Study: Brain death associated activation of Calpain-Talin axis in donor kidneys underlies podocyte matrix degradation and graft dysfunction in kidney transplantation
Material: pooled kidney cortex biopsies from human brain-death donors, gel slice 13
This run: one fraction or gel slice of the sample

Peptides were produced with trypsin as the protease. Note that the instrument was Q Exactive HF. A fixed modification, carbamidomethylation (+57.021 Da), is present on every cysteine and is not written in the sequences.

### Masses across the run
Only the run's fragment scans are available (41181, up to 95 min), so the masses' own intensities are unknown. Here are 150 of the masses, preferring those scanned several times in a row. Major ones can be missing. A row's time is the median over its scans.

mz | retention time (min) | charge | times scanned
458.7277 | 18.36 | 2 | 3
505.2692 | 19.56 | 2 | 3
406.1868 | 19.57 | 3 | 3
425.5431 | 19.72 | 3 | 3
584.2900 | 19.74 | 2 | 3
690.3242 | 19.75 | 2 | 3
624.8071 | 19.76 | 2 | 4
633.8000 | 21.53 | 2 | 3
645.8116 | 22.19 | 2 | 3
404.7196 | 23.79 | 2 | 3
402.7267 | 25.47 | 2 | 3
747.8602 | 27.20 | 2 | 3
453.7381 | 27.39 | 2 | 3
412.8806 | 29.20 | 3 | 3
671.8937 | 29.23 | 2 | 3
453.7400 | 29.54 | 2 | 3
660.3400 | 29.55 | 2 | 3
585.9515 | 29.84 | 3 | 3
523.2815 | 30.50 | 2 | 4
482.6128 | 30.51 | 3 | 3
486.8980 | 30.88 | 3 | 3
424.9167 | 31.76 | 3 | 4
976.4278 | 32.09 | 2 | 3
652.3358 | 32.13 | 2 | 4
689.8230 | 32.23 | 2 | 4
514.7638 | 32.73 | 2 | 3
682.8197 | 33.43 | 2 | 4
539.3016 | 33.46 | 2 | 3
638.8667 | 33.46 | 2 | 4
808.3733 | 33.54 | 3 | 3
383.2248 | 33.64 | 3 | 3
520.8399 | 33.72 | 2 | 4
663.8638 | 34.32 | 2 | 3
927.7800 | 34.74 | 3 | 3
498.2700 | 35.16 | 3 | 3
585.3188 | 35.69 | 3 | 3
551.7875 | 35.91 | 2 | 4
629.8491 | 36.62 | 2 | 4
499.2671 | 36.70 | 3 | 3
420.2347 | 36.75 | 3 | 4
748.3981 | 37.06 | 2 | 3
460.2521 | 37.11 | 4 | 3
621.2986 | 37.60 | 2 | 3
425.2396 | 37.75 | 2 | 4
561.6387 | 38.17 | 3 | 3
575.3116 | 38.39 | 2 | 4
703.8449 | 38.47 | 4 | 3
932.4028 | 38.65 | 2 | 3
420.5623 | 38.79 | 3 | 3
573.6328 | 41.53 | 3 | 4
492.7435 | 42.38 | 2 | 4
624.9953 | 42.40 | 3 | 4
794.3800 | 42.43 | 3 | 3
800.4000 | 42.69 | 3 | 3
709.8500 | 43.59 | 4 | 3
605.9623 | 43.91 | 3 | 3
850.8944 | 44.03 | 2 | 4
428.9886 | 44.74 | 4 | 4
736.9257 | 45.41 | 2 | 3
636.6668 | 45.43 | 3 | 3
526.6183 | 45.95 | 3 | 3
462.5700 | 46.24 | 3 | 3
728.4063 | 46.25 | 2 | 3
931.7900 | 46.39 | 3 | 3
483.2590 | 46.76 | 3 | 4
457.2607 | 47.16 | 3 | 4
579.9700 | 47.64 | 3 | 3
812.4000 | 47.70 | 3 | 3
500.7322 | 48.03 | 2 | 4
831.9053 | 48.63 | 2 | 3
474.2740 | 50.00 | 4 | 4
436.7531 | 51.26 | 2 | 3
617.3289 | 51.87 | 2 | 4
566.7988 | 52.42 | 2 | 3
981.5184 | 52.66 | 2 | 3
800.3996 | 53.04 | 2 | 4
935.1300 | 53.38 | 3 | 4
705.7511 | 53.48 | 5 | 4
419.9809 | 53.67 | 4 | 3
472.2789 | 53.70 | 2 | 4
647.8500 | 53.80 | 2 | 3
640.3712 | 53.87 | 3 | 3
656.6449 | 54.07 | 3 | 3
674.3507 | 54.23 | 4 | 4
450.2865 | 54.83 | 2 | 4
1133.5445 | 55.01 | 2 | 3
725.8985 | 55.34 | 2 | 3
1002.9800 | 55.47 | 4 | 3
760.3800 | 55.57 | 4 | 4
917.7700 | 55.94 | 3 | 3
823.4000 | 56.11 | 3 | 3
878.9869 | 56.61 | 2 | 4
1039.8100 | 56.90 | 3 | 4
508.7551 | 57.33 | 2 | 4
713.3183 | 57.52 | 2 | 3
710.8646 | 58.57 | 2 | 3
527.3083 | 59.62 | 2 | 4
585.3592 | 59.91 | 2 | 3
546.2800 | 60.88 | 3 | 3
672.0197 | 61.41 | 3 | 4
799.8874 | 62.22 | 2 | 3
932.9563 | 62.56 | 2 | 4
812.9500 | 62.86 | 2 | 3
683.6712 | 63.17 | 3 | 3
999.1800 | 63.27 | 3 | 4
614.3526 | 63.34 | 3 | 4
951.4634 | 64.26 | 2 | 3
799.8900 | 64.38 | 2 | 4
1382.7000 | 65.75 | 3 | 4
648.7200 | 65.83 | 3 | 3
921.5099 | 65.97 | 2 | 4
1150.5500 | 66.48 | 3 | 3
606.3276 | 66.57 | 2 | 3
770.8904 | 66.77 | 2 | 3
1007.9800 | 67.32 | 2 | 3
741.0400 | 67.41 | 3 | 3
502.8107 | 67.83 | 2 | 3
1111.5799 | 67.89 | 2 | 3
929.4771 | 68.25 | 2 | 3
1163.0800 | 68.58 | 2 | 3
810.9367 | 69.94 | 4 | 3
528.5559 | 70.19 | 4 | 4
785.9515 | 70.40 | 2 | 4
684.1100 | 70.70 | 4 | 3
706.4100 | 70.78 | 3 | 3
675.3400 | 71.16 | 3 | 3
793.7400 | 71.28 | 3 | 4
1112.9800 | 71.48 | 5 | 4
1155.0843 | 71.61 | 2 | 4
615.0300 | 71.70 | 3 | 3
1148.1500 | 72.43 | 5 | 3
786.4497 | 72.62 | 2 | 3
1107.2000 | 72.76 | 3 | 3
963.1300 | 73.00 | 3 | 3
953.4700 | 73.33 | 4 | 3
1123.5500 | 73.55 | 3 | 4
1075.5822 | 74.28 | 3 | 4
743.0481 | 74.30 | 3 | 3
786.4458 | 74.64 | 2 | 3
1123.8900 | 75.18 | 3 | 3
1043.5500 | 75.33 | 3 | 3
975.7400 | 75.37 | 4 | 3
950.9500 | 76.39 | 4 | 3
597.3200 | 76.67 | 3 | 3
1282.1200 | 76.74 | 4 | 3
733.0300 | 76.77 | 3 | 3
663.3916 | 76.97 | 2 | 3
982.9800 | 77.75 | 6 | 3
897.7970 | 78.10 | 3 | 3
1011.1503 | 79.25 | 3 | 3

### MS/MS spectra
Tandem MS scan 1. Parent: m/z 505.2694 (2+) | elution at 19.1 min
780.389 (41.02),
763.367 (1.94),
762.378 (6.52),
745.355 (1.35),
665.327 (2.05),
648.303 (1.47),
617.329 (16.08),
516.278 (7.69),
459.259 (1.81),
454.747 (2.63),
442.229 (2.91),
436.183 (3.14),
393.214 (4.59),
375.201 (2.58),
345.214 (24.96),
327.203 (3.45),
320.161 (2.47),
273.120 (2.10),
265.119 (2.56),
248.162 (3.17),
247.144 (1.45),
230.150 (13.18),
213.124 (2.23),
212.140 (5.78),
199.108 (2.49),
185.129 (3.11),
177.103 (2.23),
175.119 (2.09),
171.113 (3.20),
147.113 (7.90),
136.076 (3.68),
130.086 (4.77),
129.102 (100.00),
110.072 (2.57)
ID: TKYTGNPTK
Estimated confidence: 99%
Other candidates: nothing close
Protein: Prenylcysteine oxidase 1 (PCYOX1, Q9UHG3)
Explained peaks: y1 (147.113), y2 (248.162), y3 (345.214), y4 (459.259), y5 (516.278), y6 (617.329), y7 (780.389), y8 2+ (454.747), b2 (230.150), b3 (393.214), b6 (665.327), b7 (762.378), y1-H2O (129.102), y1-NH3 (130.086), y3-H2O (327.203), y4-NH3 (442.229), y7-NH3 (763.367), b2-H2O (212.140), b2-NH3 (213.124), b3-H2O (375.201), b6-NH3 (648.303), b7-NH3 (745.355), int. PT-CO (171.113), int. PT (199.108), int. YT (265.119), int. TGN (273.120), int. YTGN (436.183), imm. Y (136.076)

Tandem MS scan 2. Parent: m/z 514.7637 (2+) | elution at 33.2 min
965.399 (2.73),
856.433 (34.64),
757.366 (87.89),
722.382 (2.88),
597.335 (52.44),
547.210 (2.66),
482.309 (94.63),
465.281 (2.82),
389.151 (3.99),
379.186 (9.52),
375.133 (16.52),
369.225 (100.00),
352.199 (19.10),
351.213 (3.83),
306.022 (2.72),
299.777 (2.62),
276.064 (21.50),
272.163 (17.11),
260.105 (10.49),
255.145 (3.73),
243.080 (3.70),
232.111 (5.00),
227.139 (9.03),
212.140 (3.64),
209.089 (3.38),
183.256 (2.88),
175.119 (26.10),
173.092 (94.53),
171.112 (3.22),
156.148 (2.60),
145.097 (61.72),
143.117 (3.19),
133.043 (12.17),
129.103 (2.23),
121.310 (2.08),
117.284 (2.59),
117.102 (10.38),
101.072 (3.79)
ID: TAVCDIPPR
Estimated confidence: 99%
Other candidates: nothing close
Protein: Tubulin beta-4B chain (TUBB4B, P68371) (or a close relative)
Explained peaks: y1 (175.119), y3 (369.225), y4 (482.309), y5 (597.335), y6 2+ (379.186), y7 (856.433), b2 (173.092), b3 (272.163), y2-NH3 (255.145), y3-H2O (351.213), y3-NH3 (352.199), y4-NH3 (465.281), a2 (145.097), int. AV-CO (143.117), int. AV (171.112), int. VC-CO (232.111), int. VC (260.105), int. CD (276.064), int. VCD (375.133), int. CDI (389.151), imm. C(cam) (133.043)

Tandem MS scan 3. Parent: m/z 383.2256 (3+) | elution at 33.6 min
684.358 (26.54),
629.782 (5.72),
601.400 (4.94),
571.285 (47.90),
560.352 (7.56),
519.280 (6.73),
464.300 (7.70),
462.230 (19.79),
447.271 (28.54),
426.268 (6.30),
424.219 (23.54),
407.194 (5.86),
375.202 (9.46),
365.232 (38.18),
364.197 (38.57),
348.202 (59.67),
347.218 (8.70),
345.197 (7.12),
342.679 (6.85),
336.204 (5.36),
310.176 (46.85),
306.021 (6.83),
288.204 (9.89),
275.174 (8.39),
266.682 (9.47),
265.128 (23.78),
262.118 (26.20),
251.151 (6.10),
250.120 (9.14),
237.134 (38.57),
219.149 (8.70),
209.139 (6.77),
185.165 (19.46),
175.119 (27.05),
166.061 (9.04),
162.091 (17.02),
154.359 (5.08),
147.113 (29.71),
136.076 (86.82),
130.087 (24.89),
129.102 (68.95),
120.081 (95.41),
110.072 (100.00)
ID: KVHVIFNYK
Estimated confidence: 99%
Other candidates: nothing close
Protein: Calreticulin (CALR, P27797)
Explained peaks: y1 (147.113), y2 (310.176), y3 (424.219), y4 (571.285), y5 (684.358), b3 (365.232), b4 (464.300), y1-H2O (129.102), y1-NH3 (130.087), y3-NH3 (407.194), b3-H2O (347.218), b3-NH3 (348.202), b4-NH3 (447.271), b5-NH3 (560.352), int. VH-CO (209.139), int. VH (237.134), int. FN (262.118), int. VHV (336.204), int. IFN (375.202), imm. H (110.072), imm. F (120.081), imm. Y (136.076)

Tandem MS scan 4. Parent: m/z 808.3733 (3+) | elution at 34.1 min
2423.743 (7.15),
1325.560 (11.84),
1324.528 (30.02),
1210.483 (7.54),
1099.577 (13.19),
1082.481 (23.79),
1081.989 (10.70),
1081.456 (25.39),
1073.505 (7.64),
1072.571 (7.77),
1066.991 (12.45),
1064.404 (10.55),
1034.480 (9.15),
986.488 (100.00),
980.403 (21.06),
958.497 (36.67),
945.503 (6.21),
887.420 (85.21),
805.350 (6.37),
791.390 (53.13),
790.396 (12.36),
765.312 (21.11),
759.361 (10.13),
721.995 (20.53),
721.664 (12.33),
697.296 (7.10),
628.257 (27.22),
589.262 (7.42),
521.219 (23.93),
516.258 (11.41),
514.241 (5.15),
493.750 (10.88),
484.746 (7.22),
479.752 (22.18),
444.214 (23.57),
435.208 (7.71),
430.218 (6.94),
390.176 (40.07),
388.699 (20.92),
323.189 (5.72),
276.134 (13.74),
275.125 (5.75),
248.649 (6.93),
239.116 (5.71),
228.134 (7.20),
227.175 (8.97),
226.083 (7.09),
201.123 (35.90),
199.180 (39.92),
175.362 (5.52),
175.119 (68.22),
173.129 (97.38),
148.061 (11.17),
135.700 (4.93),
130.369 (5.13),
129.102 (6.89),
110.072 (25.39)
ID: TVETRDGQVINETSQHHDDLE
Estimated confidence: 99%
Other candidates: nothing close
Protein: Vimentin (VIM, P08670)
Explained peaks: y1 (148.061), y5 (628.257), y6 (765.312), y8 (980.403), y9 (1081.456), y10 (1210.483), y11 (1324.528), b2 (201.123), b7 (759.361), b8 (887.420), b8 2+ (444.214), b9 (986.488), b9 2+ (493.750), b10 (1099.577), b19 2+ (1081.989), b8-H2O 2+ (435.208), b9-H2O 2+ (484.746), a2 (173.129), a9 (958.497), int. QV (228.134), int. HH (275.125), imm. H (110.072)

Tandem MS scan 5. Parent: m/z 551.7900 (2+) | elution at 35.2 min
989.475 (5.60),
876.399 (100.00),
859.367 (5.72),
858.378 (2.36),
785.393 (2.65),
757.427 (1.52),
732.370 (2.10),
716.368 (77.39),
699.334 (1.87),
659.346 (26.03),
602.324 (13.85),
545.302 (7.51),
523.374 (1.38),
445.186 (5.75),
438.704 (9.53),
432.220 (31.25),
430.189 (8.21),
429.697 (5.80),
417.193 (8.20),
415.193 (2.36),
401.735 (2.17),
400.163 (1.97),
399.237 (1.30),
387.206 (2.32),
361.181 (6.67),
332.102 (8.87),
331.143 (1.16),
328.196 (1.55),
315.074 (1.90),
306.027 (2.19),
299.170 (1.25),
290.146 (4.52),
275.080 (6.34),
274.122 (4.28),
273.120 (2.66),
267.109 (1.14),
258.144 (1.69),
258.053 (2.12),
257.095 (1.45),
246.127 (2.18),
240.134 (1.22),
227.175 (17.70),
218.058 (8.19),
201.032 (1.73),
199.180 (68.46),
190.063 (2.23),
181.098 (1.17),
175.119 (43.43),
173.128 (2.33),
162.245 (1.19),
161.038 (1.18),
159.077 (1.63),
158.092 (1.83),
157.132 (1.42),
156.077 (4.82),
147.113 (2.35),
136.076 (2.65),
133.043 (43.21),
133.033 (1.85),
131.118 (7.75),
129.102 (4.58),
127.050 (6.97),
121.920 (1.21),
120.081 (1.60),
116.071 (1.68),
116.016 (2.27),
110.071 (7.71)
ID: LLCGGGIAADR
Estimated confidence: 99%
Other candidates: nothing close
Protein: Aldehyde dehydrogenase, mitochondrial (ALDH2, P05091)
Explained peaks: y1 (175.119), y2 (290.146), y3 (361.181), y4 (432.220), y5 (545.302), y6 (602.324), y7 (659.346), y8 (716.368), y9 (876.399), y9 2+ (438.704), y10 (989.475), b2 (227.175), b3 (387.206), y1-NH3 (158.092), y2-NH3 (273.120), y4-NH3 (415.193), y9-NH3 (859.367), y9-H2O 2+ (429.697), y9-NH3 2+ (430.189), a2 (199.180), int. CG-CO (190.063), int. CG (218.058), int. LC-CO (246.127), int. LC (274.122), int. CGG (275.080), int. GGIA (299.170), int. LCG (331.143), int. CGGG (332.102), imm. C(cam) (133.043)

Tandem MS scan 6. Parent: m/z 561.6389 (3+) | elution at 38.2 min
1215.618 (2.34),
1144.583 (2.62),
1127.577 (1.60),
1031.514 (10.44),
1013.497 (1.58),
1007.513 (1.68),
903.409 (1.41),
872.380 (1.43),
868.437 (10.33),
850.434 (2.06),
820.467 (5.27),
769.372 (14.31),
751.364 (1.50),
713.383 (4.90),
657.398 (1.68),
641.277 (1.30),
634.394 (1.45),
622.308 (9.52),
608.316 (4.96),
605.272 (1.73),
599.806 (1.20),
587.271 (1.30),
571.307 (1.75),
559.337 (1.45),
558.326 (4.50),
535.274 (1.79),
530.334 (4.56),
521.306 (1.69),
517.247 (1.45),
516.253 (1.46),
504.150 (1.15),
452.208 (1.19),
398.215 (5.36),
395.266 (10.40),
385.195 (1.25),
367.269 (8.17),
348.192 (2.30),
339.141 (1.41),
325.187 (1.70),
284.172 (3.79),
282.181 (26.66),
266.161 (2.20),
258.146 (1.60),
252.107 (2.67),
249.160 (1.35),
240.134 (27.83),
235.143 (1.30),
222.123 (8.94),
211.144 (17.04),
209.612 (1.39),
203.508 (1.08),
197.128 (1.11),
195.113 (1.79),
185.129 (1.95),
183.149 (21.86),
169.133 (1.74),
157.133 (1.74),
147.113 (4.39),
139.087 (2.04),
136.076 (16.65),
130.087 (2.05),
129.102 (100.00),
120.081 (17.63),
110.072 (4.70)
ID: EKPLALYVFSHNHK
Estimated confidence: 99%
Other candidates: nothing close
Protein: Aldehyde dehydrogenase family 3 member A2 (ALDH3A2, P51648)
Explained peaks: y1 (147.113), y2 (284.172), y3 (398.215), y4 (535.274), y5 (622.308), y6 (769.372), y6 2+ (385.195), y7 (868.437), y8 (1031.514), y8 2+ (516.253), y9 (1144.583), y10 (1215.618), y10 2+ (608.316), y12 2+ (713.383), b2 (258.146), y1-H2O (129.102), y1-NH3 (130.087), y2-H2O (266.161), y5-NH3 (605.272), y6-H2O (751.364), y7-H2O (850.434), y8-H2O (1013.497), y9-NH3 (1127.577), y10-NH3 2+ (599.806), b2-H2O (240.134), b5-H2O (521.306), b6-H2O (634.394), int. PLA (282.181), int. SHN (339.141), int. ALY (348.192), int. PLAL (395.266), int. PLALY (558.326), int. PLALYV (657.398), imm. H (110.072), imm. F (120.081), imm. Y (136.076)

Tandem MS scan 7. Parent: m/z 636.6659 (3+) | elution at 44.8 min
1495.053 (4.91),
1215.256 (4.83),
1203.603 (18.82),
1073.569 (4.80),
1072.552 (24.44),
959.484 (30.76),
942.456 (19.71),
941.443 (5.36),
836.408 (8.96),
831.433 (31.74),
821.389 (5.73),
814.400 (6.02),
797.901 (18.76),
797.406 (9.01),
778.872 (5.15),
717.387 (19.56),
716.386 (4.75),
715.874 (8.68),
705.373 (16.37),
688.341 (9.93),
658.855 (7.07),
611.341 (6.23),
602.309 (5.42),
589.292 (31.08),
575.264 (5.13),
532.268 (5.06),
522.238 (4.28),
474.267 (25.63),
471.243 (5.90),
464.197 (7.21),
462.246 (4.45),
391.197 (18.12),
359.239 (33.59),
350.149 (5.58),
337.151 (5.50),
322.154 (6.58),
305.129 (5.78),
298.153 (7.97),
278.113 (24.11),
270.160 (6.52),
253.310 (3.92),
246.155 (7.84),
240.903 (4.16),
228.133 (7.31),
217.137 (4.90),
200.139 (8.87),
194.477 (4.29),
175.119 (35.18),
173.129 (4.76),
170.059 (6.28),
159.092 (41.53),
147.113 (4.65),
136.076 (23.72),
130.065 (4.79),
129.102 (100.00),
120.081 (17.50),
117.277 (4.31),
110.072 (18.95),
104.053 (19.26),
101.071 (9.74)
ID: KWYNLMIQNKDDLAR
Estimated confidence: 99%
Other candidates: nothing close
Protein: Succinate-semialdehyde dehydrogenase, mitochondrial (ALDH5A1, P51649)
Explained peaks: y1 (175.119), y2 (246.155), y3 (359.239), y4 (474.267), y5 (589.292), y6 (717.387), y7 (831.433), y8 (959.484), y10 (1203.603), y10 2+ (602.309), y11 2+ (658.855), y12 2+ (715.874), y13 2+ (797.406), b5 (705.373), b6 (836.408), y7-NH3 (814.400), y8-NH3 (942.456), y8-H2O 2+ (471.243), b2-NH3 (298.153), b4-NH3 (575.264), b5-NH3 (688.341), int. NL-CO (200.139), int. NL (228.133), int. YN (278.113), int. WY-CO (322.154), int. WY (350.149), int. YNL (391.197), int. YNLM (522.238), imm. Q (101.071), imm. M (104.053), imm. Y (136.076), imm. W (159.092)

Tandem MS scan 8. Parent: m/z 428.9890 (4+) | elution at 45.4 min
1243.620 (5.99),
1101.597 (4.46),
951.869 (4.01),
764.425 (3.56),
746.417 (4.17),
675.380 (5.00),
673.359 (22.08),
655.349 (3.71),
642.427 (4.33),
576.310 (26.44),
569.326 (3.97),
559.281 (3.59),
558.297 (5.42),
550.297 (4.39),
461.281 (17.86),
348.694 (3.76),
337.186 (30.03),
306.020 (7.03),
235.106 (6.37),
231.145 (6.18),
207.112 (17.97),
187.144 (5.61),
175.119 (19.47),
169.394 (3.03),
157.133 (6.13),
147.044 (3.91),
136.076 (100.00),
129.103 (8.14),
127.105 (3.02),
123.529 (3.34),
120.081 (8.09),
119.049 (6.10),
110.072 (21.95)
ID: YAEIVHLTLPDGTKR
Estimated confidence: 99%
Other candidates: nothing close
Protein: V-type proton ATPase subunit B, brain isoform (ATP6V1B2, P21281)
Explained peaks: y1 (175.119), y4 (461.281), y4 2+ (231.145), y6 (673.359), y6 2+ (337.186), b2 (235.106), b5 (576.310), b10 2+ (569.326), b12 2+ (655.349), y5-NH3 (559.281), b5-H2O (558.297), a2 (207.112), imm. H (110.072), imm. Y (136.076)

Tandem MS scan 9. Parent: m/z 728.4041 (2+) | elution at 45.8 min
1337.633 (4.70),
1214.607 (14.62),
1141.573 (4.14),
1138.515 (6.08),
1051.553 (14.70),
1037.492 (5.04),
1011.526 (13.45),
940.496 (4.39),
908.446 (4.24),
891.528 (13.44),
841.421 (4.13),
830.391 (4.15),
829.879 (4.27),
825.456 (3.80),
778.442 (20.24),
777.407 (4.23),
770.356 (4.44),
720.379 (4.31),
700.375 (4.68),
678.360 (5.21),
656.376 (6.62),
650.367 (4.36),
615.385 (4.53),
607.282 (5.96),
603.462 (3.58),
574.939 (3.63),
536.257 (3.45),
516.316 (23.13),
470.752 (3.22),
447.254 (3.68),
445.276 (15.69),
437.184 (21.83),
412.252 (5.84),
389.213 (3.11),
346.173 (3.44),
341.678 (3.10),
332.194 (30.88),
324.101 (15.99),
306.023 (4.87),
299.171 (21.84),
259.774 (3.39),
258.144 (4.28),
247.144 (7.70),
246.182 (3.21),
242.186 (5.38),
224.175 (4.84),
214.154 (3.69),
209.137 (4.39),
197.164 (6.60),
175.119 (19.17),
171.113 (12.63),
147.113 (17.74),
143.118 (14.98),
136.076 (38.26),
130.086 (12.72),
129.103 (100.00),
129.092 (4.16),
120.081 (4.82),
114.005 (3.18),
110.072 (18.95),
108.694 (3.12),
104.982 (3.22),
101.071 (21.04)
ID: KLYCIYVAIGQK
Estimated confidence: 99%
Other candidates: nothing close
Protein: ATP synthase F(1) complex subunit alpha, mitochondrial (ATP5F1A, P25705)
Explained peaks: y1 (147.113), y3 (332.194), y4 (445.276), y5 (516.316), y6 (615.385), y7 (778.442), y8 (891.528), y9 (1051.553), y10 (1214.607), b2 (242.186), b5 (678.360), b6 (841.421), b7 (940.496), b7 2+ (470.752), b8 (1011.526), y1-H2O (129.103), y1-NH3 (130.086), y2-NH3 (258.144), b2-H2O (224.175), a5 (650.367), int. LYC (437.184), imm. Q (101.071), imm. Y (136.076)
Likely also present: GLQIIGTYAQTEMGHGTHLR/3 at m/z 728.37, with b2 (171.113), y1 (175.119), b3 (299.171), b4 (412.252), y7 (777.407), y8 (908.446), y9 (1037.492), y12 (1337.633)

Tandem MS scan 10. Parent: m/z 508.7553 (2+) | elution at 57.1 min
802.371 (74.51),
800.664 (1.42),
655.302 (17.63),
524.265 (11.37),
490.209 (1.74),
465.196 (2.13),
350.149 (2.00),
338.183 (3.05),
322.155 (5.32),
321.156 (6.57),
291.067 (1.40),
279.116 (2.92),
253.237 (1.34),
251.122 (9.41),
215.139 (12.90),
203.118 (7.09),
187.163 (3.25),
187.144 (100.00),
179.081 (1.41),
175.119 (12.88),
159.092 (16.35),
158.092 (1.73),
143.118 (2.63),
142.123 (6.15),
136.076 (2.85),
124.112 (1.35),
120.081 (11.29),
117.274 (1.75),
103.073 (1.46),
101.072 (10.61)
ID: TIFMWYR
Estimated confidence: 99%
Other candidates: nothing close
Protein: 4-aminobutyrate aminotransferase, mitochondrial (ABAT, P80404)
Explained peaks: y1 (175.119), y2 (338.183), y3 (524.265), y4 (655.302), y5 (802.371), b2 (215.139), y1-NH3 (158.092), y2-NH3 (321.156), a2 (187.144), int. FM-CO (251.122), int. FM (279.116), int. WY-CO (322.155), int. WY (350.149), int. FMW (465.196), imm. F (120.081), imm. Y (136.076), imm. W (159.092)

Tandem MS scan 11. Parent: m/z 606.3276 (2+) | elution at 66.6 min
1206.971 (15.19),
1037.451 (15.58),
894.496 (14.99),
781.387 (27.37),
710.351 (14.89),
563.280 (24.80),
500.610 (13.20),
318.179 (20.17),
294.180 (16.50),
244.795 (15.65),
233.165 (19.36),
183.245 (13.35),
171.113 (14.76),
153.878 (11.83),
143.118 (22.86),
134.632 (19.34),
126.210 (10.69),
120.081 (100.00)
ID: GIFLAFGPDFK
Estimated confidence: 99%
Other candidates: nothing close
Protein: Glycerophosphocholine cholinephosphodiesterase ENPP6 (ENPP6, Q6UWR7)
Explained peaks: y2 (294.180), y5 (563.280), y6 (710.351), y7 (781.387), b2 (171.113), b3 (318.179), a2 (143.118), imm. F (120.081)

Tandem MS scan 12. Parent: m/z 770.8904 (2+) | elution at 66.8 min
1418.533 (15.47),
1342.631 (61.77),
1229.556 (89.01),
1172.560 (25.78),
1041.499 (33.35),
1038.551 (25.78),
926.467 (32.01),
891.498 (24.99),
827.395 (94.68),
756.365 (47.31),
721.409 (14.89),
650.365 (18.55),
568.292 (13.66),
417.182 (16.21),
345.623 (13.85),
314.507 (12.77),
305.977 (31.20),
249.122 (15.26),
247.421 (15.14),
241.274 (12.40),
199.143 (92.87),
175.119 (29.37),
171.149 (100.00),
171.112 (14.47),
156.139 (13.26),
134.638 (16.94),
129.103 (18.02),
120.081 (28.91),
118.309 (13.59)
ID: VVIGMDVAASEFFR
Estimated confidence: 90%
Other candidates: nothing close
Protein: Alpha-enolase (ENO1, P06733)
Explained peaks: y1 (175.119), y6 (756.365), y7 (827.395), y8 (926.467), y9 (1041.499), y10 (1172.560), y11 (1229.556), y12 (1342.631), b2 (199.143), a2 (171.149), int. IG (171.112), int. IGMD (417.182), imm. F (120.081)

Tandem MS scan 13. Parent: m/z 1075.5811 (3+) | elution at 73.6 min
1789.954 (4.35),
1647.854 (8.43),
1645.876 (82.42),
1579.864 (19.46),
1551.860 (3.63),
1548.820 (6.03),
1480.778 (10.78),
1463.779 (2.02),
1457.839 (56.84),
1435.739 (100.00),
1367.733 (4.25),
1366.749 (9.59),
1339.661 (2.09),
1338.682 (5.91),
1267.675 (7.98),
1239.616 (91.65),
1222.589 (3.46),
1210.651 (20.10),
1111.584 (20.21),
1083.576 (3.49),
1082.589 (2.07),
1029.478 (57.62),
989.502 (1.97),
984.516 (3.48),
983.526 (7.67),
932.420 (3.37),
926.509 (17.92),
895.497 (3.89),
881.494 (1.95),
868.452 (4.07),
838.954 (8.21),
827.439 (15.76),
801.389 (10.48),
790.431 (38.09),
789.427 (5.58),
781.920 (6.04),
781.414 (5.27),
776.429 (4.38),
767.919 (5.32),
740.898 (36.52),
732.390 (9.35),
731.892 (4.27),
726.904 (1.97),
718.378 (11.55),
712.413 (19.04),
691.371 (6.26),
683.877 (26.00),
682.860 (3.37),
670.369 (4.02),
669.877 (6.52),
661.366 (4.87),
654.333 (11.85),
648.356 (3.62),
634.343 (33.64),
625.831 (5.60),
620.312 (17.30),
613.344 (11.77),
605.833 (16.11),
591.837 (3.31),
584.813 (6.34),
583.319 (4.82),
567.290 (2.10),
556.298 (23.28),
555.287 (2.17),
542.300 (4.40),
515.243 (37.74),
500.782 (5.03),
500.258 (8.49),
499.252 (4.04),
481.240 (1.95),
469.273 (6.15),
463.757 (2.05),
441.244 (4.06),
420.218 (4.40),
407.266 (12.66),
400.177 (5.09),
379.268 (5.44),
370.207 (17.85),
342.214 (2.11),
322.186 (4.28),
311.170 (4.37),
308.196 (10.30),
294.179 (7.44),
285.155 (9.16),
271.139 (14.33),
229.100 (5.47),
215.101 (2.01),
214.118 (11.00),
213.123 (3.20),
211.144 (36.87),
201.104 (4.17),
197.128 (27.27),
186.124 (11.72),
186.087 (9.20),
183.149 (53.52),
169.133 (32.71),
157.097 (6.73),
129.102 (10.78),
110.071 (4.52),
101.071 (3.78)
ID: KYAHLVDVGQVGVNVPIPVPLPMFSFTGSR
Estimated confidence: 99%
Other candidates: nothing close
Protein: Methylmalonate-semialdehyde/malonate-semialdehyde dehydrogenase [acylating], mitochondrial (ALDH6A1, Q02252)
Explained peaks: y4 (420.218), y5 (567.290), y7 (801.389), y8 (932.420), y9 (1029.478), y9 2+ (515.243), y11 (1239.616), y11 2+ (620.312), y12 (1338.682), y13 (1435.739), y13 2+ (718.378), y14 (1548.820), y15 (1645.876), b4 (500.258), b5 (613.344), b6 (712.413), b7 (827.439), b8 (926.509), b8 2+ (463.757), b9 (983.526), b10 (1111.584), b10 2+ (556.298), b11 (1210.651), b11 2+ (605.833), b12 (1267.675), b12 2+ (634.343), b13 (1366.749), b13 2+ (683.877), b14 (1480.778), b14 2+ (740.898), b15 (1579.864), b15 2+ (790.431), b16 2+ (838.954), b17 2+ (895.497), y11-NH3 (1222.589), b12-NH3 2+ (625.831), b14-H2O 2+ (731.892), b14-NH3 2+ (732.390), b15-NH3 2+ (781.920), a15 (1551.860), int. VG-CO (129.102), int. VG (157.097), int. VP-CO (169.133), int. PI-CO (183.149), int. GQ (186.087), int. VN-CO (186.124), int. VP (197.128), int. PM-CO (201.104), int. PI (211.144), int. VN (214.118), int. VD (215.101), int. PM (229.100), int. GVN (271.139), int. VGQ (285.155), int. PVP (294.179), int. PIP (308.196), int. NVP (311.170), int. AHL (322.186), int. VGVN (370.207), int. VPIP (407.266), imm. Q (101.071), imm. H (110.071)

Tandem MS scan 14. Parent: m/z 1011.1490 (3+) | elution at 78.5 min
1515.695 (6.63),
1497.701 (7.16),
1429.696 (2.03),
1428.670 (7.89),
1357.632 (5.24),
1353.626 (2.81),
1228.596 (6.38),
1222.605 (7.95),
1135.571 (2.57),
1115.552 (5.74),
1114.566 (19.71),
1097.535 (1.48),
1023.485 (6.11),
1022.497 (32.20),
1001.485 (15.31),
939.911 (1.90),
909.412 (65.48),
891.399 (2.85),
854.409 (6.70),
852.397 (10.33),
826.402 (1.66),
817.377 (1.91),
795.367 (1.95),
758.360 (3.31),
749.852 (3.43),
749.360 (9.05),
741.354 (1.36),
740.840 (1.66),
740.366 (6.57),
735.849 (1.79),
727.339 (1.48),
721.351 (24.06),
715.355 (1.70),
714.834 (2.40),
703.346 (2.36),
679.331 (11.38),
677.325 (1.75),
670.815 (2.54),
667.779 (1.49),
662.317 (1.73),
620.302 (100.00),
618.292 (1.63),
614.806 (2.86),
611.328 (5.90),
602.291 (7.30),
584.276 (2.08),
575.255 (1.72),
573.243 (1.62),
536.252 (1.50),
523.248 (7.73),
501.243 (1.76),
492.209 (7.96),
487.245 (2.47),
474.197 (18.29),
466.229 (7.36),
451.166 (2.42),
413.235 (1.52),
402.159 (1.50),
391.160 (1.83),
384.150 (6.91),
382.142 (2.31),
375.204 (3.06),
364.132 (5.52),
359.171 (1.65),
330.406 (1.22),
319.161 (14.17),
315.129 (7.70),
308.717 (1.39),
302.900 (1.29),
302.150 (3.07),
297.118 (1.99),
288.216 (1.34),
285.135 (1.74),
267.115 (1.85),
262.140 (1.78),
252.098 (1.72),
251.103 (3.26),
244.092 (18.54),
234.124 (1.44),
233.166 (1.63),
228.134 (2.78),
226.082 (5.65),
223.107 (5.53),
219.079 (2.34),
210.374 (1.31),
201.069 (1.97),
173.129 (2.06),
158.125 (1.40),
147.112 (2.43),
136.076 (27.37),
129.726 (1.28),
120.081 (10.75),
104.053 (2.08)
ID: GVFHGIENFINEASYMSILGMTPGFGDK
Estimated confidence: 99%
Other candidates: nothing close
Protein: Glutamate dehydrogenase 1, mitochondrial (GLUD1, P00367)
Explained peaks: y1 (147.112), y2 (262.140), y3 (319.161), y4 (466.229), y5 (523.248), y6 (620.302), y7 (721.351), y8 (852.397), y9 (909.412), y10 (1022.497), y11 (1135.571), y12 (1222.605), y13 2+ (677.325), b6 (611.328), b7 (740.366), b8 (854.409), b9 (1001.485), b9 2+ (501.243), b10 (1114.566), b11 (1228.596), b11 2+ (614.806), b12 (1357.632), b12 2+ (679.331), b13 (1428.670), b14 (1515.695), b14 2+ (758.360), y6-H2O (602.291), y7-H2O (703.346), y9-H2O (891.399), b10-NH3 (1097.535), b12-NH3 2+ (670.815), b14-H2O (1497.701), b14-H2O 2+ (749.360), b14-NH3 2+ (749.852), b17-H2O 2+ (939.911), int. MS-H2O (201.069), int. MS (219.079), int. SY-CO (223.107), int. EN-H2O (226.082), int. IN (228.134), int. EN (244.092), int. SY (251.103), int. FH (285.135), int. NEA-H2O (297.118), int. LGM (302.150), int. NEA (315.129), int. PGFG (359.171), int. SYM-H2O (364.132), int. NFI (375.204), int. SYM (382.142), int. ENF (391.160), int. NEAS (402.159), int. PGFGD (474.197), imm. M (104.053), imm. F (120.081), imm. Y (136.076)

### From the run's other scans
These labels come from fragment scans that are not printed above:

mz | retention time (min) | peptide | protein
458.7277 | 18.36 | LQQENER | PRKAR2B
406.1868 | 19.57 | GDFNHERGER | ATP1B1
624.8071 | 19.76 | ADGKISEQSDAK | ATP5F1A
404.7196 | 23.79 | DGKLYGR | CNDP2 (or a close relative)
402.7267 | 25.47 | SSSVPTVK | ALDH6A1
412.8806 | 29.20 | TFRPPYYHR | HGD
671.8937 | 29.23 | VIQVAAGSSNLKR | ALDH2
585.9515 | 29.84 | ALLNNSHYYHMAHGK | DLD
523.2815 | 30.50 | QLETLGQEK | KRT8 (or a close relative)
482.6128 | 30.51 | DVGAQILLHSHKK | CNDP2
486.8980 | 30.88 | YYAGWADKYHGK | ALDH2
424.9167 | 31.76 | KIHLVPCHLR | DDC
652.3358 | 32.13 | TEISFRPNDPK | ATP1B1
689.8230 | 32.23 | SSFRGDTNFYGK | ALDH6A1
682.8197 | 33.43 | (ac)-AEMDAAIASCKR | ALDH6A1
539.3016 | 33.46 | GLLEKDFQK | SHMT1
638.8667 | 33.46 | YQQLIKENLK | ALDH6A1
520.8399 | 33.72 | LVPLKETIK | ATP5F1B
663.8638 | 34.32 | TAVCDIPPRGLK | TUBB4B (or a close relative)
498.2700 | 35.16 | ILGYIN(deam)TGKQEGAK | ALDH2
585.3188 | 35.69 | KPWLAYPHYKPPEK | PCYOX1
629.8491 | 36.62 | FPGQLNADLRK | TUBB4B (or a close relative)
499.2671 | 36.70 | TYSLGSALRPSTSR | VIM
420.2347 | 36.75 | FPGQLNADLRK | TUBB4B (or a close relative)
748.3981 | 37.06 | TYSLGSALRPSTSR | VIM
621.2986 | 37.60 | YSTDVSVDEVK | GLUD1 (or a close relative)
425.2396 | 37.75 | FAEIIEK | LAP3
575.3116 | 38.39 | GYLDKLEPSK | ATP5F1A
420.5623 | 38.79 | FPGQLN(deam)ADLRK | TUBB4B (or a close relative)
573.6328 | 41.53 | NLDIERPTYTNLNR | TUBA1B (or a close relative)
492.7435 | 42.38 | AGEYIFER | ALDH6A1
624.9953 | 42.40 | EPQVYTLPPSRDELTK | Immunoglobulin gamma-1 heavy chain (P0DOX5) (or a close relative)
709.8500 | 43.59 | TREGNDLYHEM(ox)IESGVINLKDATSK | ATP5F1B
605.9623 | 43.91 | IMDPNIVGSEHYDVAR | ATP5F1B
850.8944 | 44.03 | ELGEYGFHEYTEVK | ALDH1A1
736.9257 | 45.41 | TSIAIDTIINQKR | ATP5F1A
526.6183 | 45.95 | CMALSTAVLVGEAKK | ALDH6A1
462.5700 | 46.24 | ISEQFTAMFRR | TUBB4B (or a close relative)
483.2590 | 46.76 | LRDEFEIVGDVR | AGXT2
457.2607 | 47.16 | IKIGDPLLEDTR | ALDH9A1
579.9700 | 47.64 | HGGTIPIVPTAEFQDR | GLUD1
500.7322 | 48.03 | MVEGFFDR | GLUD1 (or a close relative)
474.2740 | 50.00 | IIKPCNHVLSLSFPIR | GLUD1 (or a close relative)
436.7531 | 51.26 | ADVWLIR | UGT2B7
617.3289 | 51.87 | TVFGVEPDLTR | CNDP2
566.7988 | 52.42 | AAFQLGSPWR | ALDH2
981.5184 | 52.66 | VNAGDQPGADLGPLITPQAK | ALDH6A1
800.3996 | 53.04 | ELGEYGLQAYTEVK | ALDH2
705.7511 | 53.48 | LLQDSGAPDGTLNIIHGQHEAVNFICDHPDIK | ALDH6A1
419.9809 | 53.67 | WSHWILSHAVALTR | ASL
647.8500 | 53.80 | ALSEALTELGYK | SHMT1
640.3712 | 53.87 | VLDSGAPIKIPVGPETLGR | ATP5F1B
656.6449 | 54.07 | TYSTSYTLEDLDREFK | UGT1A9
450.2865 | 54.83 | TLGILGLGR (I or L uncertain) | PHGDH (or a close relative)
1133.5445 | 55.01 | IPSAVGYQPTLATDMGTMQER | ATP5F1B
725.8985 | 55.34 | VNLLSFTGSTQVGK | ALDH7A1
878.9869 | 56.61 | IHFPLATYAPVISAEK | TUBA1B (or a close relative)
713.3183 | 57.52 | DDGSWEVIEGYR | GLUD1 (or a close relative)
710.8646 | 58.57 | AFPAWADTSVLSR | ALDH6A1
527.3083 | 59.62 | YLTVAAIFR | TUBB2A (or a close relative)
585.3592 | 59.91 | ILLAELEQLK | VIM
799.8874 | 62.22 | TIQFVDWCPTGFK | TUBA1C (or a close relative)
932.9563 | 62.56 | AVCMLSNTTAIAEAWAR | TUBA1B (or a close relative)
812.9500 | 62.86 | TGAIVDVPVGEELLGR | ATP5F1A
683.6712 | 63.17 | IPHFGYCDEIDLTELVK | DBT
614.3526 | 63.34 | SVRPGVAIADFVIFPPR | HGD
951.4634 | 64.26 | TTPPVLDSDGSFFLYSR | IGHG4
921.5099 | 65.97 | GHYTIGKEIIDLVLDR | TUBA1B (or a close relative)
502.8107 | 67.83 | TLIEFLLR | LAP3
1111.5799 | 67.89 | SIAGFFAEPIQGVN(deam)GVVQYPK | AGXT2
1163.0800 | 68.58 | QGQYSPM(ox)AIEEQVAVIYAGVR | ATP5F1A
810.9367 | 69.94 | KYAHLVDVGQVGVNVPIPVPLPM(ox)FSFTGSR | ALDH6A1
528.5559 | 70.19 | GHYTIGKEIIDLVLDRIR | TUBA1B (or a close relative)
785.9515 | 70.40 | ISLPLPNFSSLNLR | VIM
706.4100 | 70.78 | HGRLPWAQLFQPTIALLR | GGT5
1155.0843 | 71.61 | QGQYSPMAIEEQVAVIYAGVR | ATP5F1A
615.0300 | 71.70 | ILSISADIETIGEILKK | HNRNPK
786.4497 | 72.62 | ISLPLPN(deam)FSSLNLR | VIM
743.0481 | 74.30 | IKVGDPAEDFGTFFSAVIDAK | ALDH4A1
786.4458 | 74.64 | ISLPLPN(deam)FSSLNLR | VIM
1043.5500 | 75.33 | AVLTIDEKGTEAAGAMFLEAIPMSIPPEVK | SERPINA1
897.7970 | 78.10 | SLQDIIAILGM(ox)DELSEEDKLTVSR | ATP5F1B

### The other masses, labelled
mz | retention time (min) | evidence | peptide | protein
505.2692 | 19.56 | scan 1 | TKYTGNPTK | PCYOX1
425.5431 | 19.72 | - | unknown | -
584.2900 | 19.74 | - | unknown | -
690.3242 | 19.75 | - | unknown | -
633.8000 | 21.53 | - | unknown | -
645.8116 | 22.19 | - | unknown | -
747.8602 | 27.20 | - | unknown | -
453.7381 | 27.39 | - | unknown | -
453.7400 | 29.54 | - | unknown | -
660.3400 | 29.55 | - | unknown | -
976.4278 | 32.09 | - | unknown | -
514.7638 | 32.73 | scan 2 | TAVCDIPPR | TUBB4B (or a close relative)
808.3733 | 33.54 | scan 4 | TVETRDGQVINETSQHHDDLE | VIM
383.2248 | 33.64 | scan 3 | KVHVIFNYK | CALR
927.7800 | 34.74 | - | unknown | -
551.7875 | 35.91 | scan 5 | LLCGGGIAADR | ALDH2
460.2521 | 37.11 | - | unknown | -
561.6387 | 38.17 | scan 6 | EKPLALYVFSHNHK | ALDH3A2
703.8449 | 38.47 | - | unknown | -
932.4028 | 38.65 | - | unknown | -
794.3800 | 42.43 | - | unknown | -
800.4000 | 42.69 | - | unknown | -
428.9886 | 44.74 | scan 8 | YAEIVHLTLPDGTKR | ATP6V1B2
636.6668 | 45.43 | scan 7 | KWYNLMIQNKDDLAR | ALDH5A1
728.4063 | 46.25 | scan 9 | KLYCIYVAIGQK | ATP5F1A
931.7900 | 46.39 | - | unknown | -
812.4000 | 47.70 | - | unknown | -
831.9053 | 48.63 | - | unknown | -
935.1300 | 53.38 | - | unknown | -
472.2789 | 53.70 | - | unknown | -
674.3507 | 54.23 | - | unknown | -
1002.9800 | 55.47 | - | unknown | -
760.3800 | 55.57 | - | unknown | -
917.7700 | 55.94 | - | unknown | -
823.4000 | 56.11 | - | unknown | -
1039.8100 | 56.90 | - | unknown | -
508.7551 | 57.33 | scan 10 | TIFMWYR | ABAT
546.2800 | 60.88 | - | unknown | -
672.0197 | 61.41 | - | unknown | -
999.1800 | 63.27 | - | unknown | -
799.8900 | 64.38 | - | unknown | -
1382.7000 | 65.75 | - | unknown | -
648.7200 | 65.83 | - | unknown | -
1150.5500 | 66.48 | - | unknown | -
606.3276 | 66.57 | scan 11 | GIFLAFGPDFK | ENPP6
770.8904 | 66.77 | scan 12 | VVIGMDVAASEFFR | ENO1
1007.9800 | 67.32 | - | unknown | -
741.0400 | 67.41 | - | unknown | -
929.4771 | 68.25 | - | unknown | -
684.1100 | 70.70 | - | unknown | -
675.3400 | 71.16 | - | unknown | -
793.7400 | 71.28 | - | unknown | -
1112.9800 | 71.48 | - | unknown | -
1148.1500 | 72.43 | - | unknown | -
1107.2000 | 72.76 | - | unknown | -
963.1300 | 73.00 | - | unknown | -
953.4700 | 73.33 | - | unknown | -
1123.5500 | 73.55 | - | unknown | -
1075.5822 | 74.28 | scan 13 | KYAHLVDVGQVGVNVPIPVPLPMFSFTGSR | ALDH6A1
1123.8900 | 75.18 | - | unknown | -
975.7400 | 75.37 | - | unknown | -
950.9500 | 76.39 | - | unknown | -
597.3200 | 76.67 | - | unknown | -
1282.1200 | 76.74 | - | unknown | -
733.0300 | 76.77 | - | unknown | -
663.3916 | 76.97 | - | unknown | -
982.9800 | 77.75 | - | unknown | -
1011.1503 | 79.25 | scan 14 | GVFHGIENFINEASYMSILGMTPGFGDK | GLUD1

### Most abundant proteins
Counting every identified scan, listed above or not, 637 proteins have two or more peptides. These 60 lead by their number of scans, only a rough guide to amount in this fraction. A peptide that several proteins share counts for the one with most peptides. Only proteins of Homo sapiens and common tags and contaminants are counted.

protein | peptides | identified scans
ATP synthase F(1) complex subunit alpha, mitochondrial (ATP5F1A, P25705) | 66 | 439
ATP synthase F(1) complex subunit beta, mitochondrial (ATP5F1B, P06576) | 43 | 346
Methylmalonate-semialdehyde/malonate-semialdehyde dehydrogenase [acylating], mitochondrial (ALDH6A1, Q02252) | 59 | 311
Vimentin (VIM, P08670) | 68 | 215
Tubulin beta-4B chain (TUBB4B, P68371) | 38 | 200
Glutamate dehydrogenase 1, mitochondrial (GLUD1, P00367) | 51 | 174
Keratin, type II cytoskeletal 8 (KRT8, P05787) | 60 | 155
Aldehyde dehydrogenase, mitochondrial (ALDH2, P05091) | 48 | 151
Alpha-aminoadipic semialdehyde dehydrogenase (ALDH7A1, P49419) | 50 | 139
Tubulin alpha-1B chain (TUBA1B, P68363) (or a close relative) | 37 | 138
Cytosolic non-specific dipeptidase (CNDP2, Q96KP4) | 46 | 134
Dihydrolipoyl dehydrogenase, mitochondrial (DLD, P09622) | 39 | 133
4-aminobutyrate aminotransferase, mitochondrial (ABAT, P80404) | 48 | 132
Aldehyde dehydrogenase 1A1 (ALDH1A1, P00352) | 39 | 107
Serine hydroxymethyltransferase, cytosolic (SHMT1, P34896) | 30 | 89
Aromatic-L-amino-acid decarboxylase (DDC, P20711) | 34 | 82
Methanethiol oxidase (SELENBP1, Q13228) | 35 | 81
Cytosol aminopeptidase (LAP3, P28838) | 38 | 75
Calreticulin (CALR, P27797) | 32 | 75
V-type proton ATPase subunit B, brain isoform (ATP6V1B2, P21281) | 39 | 72
Adenylyl cyclase-associated protein 1 (CAP1, Q01518) | 41 | 66
Succinyl-CoA:3-ketoacid coenzyme A transferase 1, mitochondrial (OXCT1, P55809) | 28 | 64
Alpha-enolase (ENO1, P06733) | 30 | 63
4-trimethylaminobutyraldehyde dehydrogenase (ALDH9A1, P49189) | 35 | 62
Alpha-1-antitrypsin (SERPINA1, P01009) | 33 | 59
Aldehyde dehydrogenase X, mitochondrial (ALDH1B1, P30837) | 28 | 57
Antithrombin-III (SERPINC1, P01008) | 34 | 56
Dihydrolipoyllysine-residue succinyltransferase component of 2-oxoglutarate dehydrogenase complex, mitochondrial (DLST, P36957) | 23 | 56
UDP-glucuronosyltransferase 1A9 (UGT1A9, O60656) | 23 | 54
Alanine--glyoxylate aminotransferase 2, mitochondrial (AGXT2, Q9BYV1) | 30 | 53
Sodium/potassium-transporting ATPase subunit beta-1 (ATP1B1, P05026) | 30 | 52
Annexin A11 (ANXA11, P50995) | 32 | 49
Xaa-Pro dipeptidase (PEPD, P12955) | 28 | 49
Nicotinate phosphoribosyltransferase (NAPRT, Q6XQN6) | 26 | 49
Glutathione synthetase (GSS, P48637) | 33 | 48
UDP-glucuronosyltransferase 2B7 (UGT2B7, P16662) | 21 | 48
Prenylcysteine oxidase 1 (PCYOX1, Q9UHG3) | 26 | 47
Immunoglobulin gamma-1 heavy chain (P0DOX5) | 18 | 47
Rab GDP dissociation inhibitor beta (GDI2, P50395) | 31 | 43
Lipoamide acyltransferase component of branched-chain alpha-keto acid dehydrogenase complex, mitochondrial (DBT, P11182) | 22 | 43
Protein disulfide-isomerase A3 (PDIA3, P30101) | 32 | 42
Propionyl-CoA carboxylase beta chain, mitochondrial (PCCB, P05166) | 31 | 42
Alanine aminotransferase 1 (GPT, P24298) | 28 | 42
D-3-phosphoglycerate dehydrogenase (PHGDH, O43175) | 26 | 42
Glutathione reductase, mitochondrial (GSR, P00390) | 25 | 42
Fibrinogen beta chain (FGB, P02675) | 27 | 41
Succinate-semialdehyde dehydrogenase, mitochondrial (ALDH5A1, P51649) | 28 | 40
Dipeptidase 1 (DPEP1, P16444) | 18 | 40
UTP--glucose-1-phosphate uridylyltransferase (UGP2, Q16851) | 30 | 39
Keratin, type II cytoskeletal 7 (KRT7, P08729) | 28 | 39
Flavin-containing monooxygenase 1 (FMO1, Q01740) | 27 | 39
Tryptophan--tRNA ligase, cytoplasmic (WARS1, P23381) | 24 | 39
60 kDa heat shock protein, mitochondrial (HSPD1, P10809) | 31 | 38
V-type proton ATPase subunit H (ATP6V1H, Q9UI12) | 28 | 36
Argininosuccinate lyase (ASL, P04424) | 26 | 36
Serine hydroxymethyltransferase, mitochondrial (SHMT2, P34897) | 25 | 36
UDP-glucose 6-dehydrogenase (UGDH, O60701) | 31 | 35
T-complex protein 1 subunit beta (CCT2, P78371) | 28 | 35
Aldehyde dehydrogenase family 3 member A2 (ALDH3A2, P51648) | 27 | 35
Glycerol kinase (GK, P32189) | 24 | 35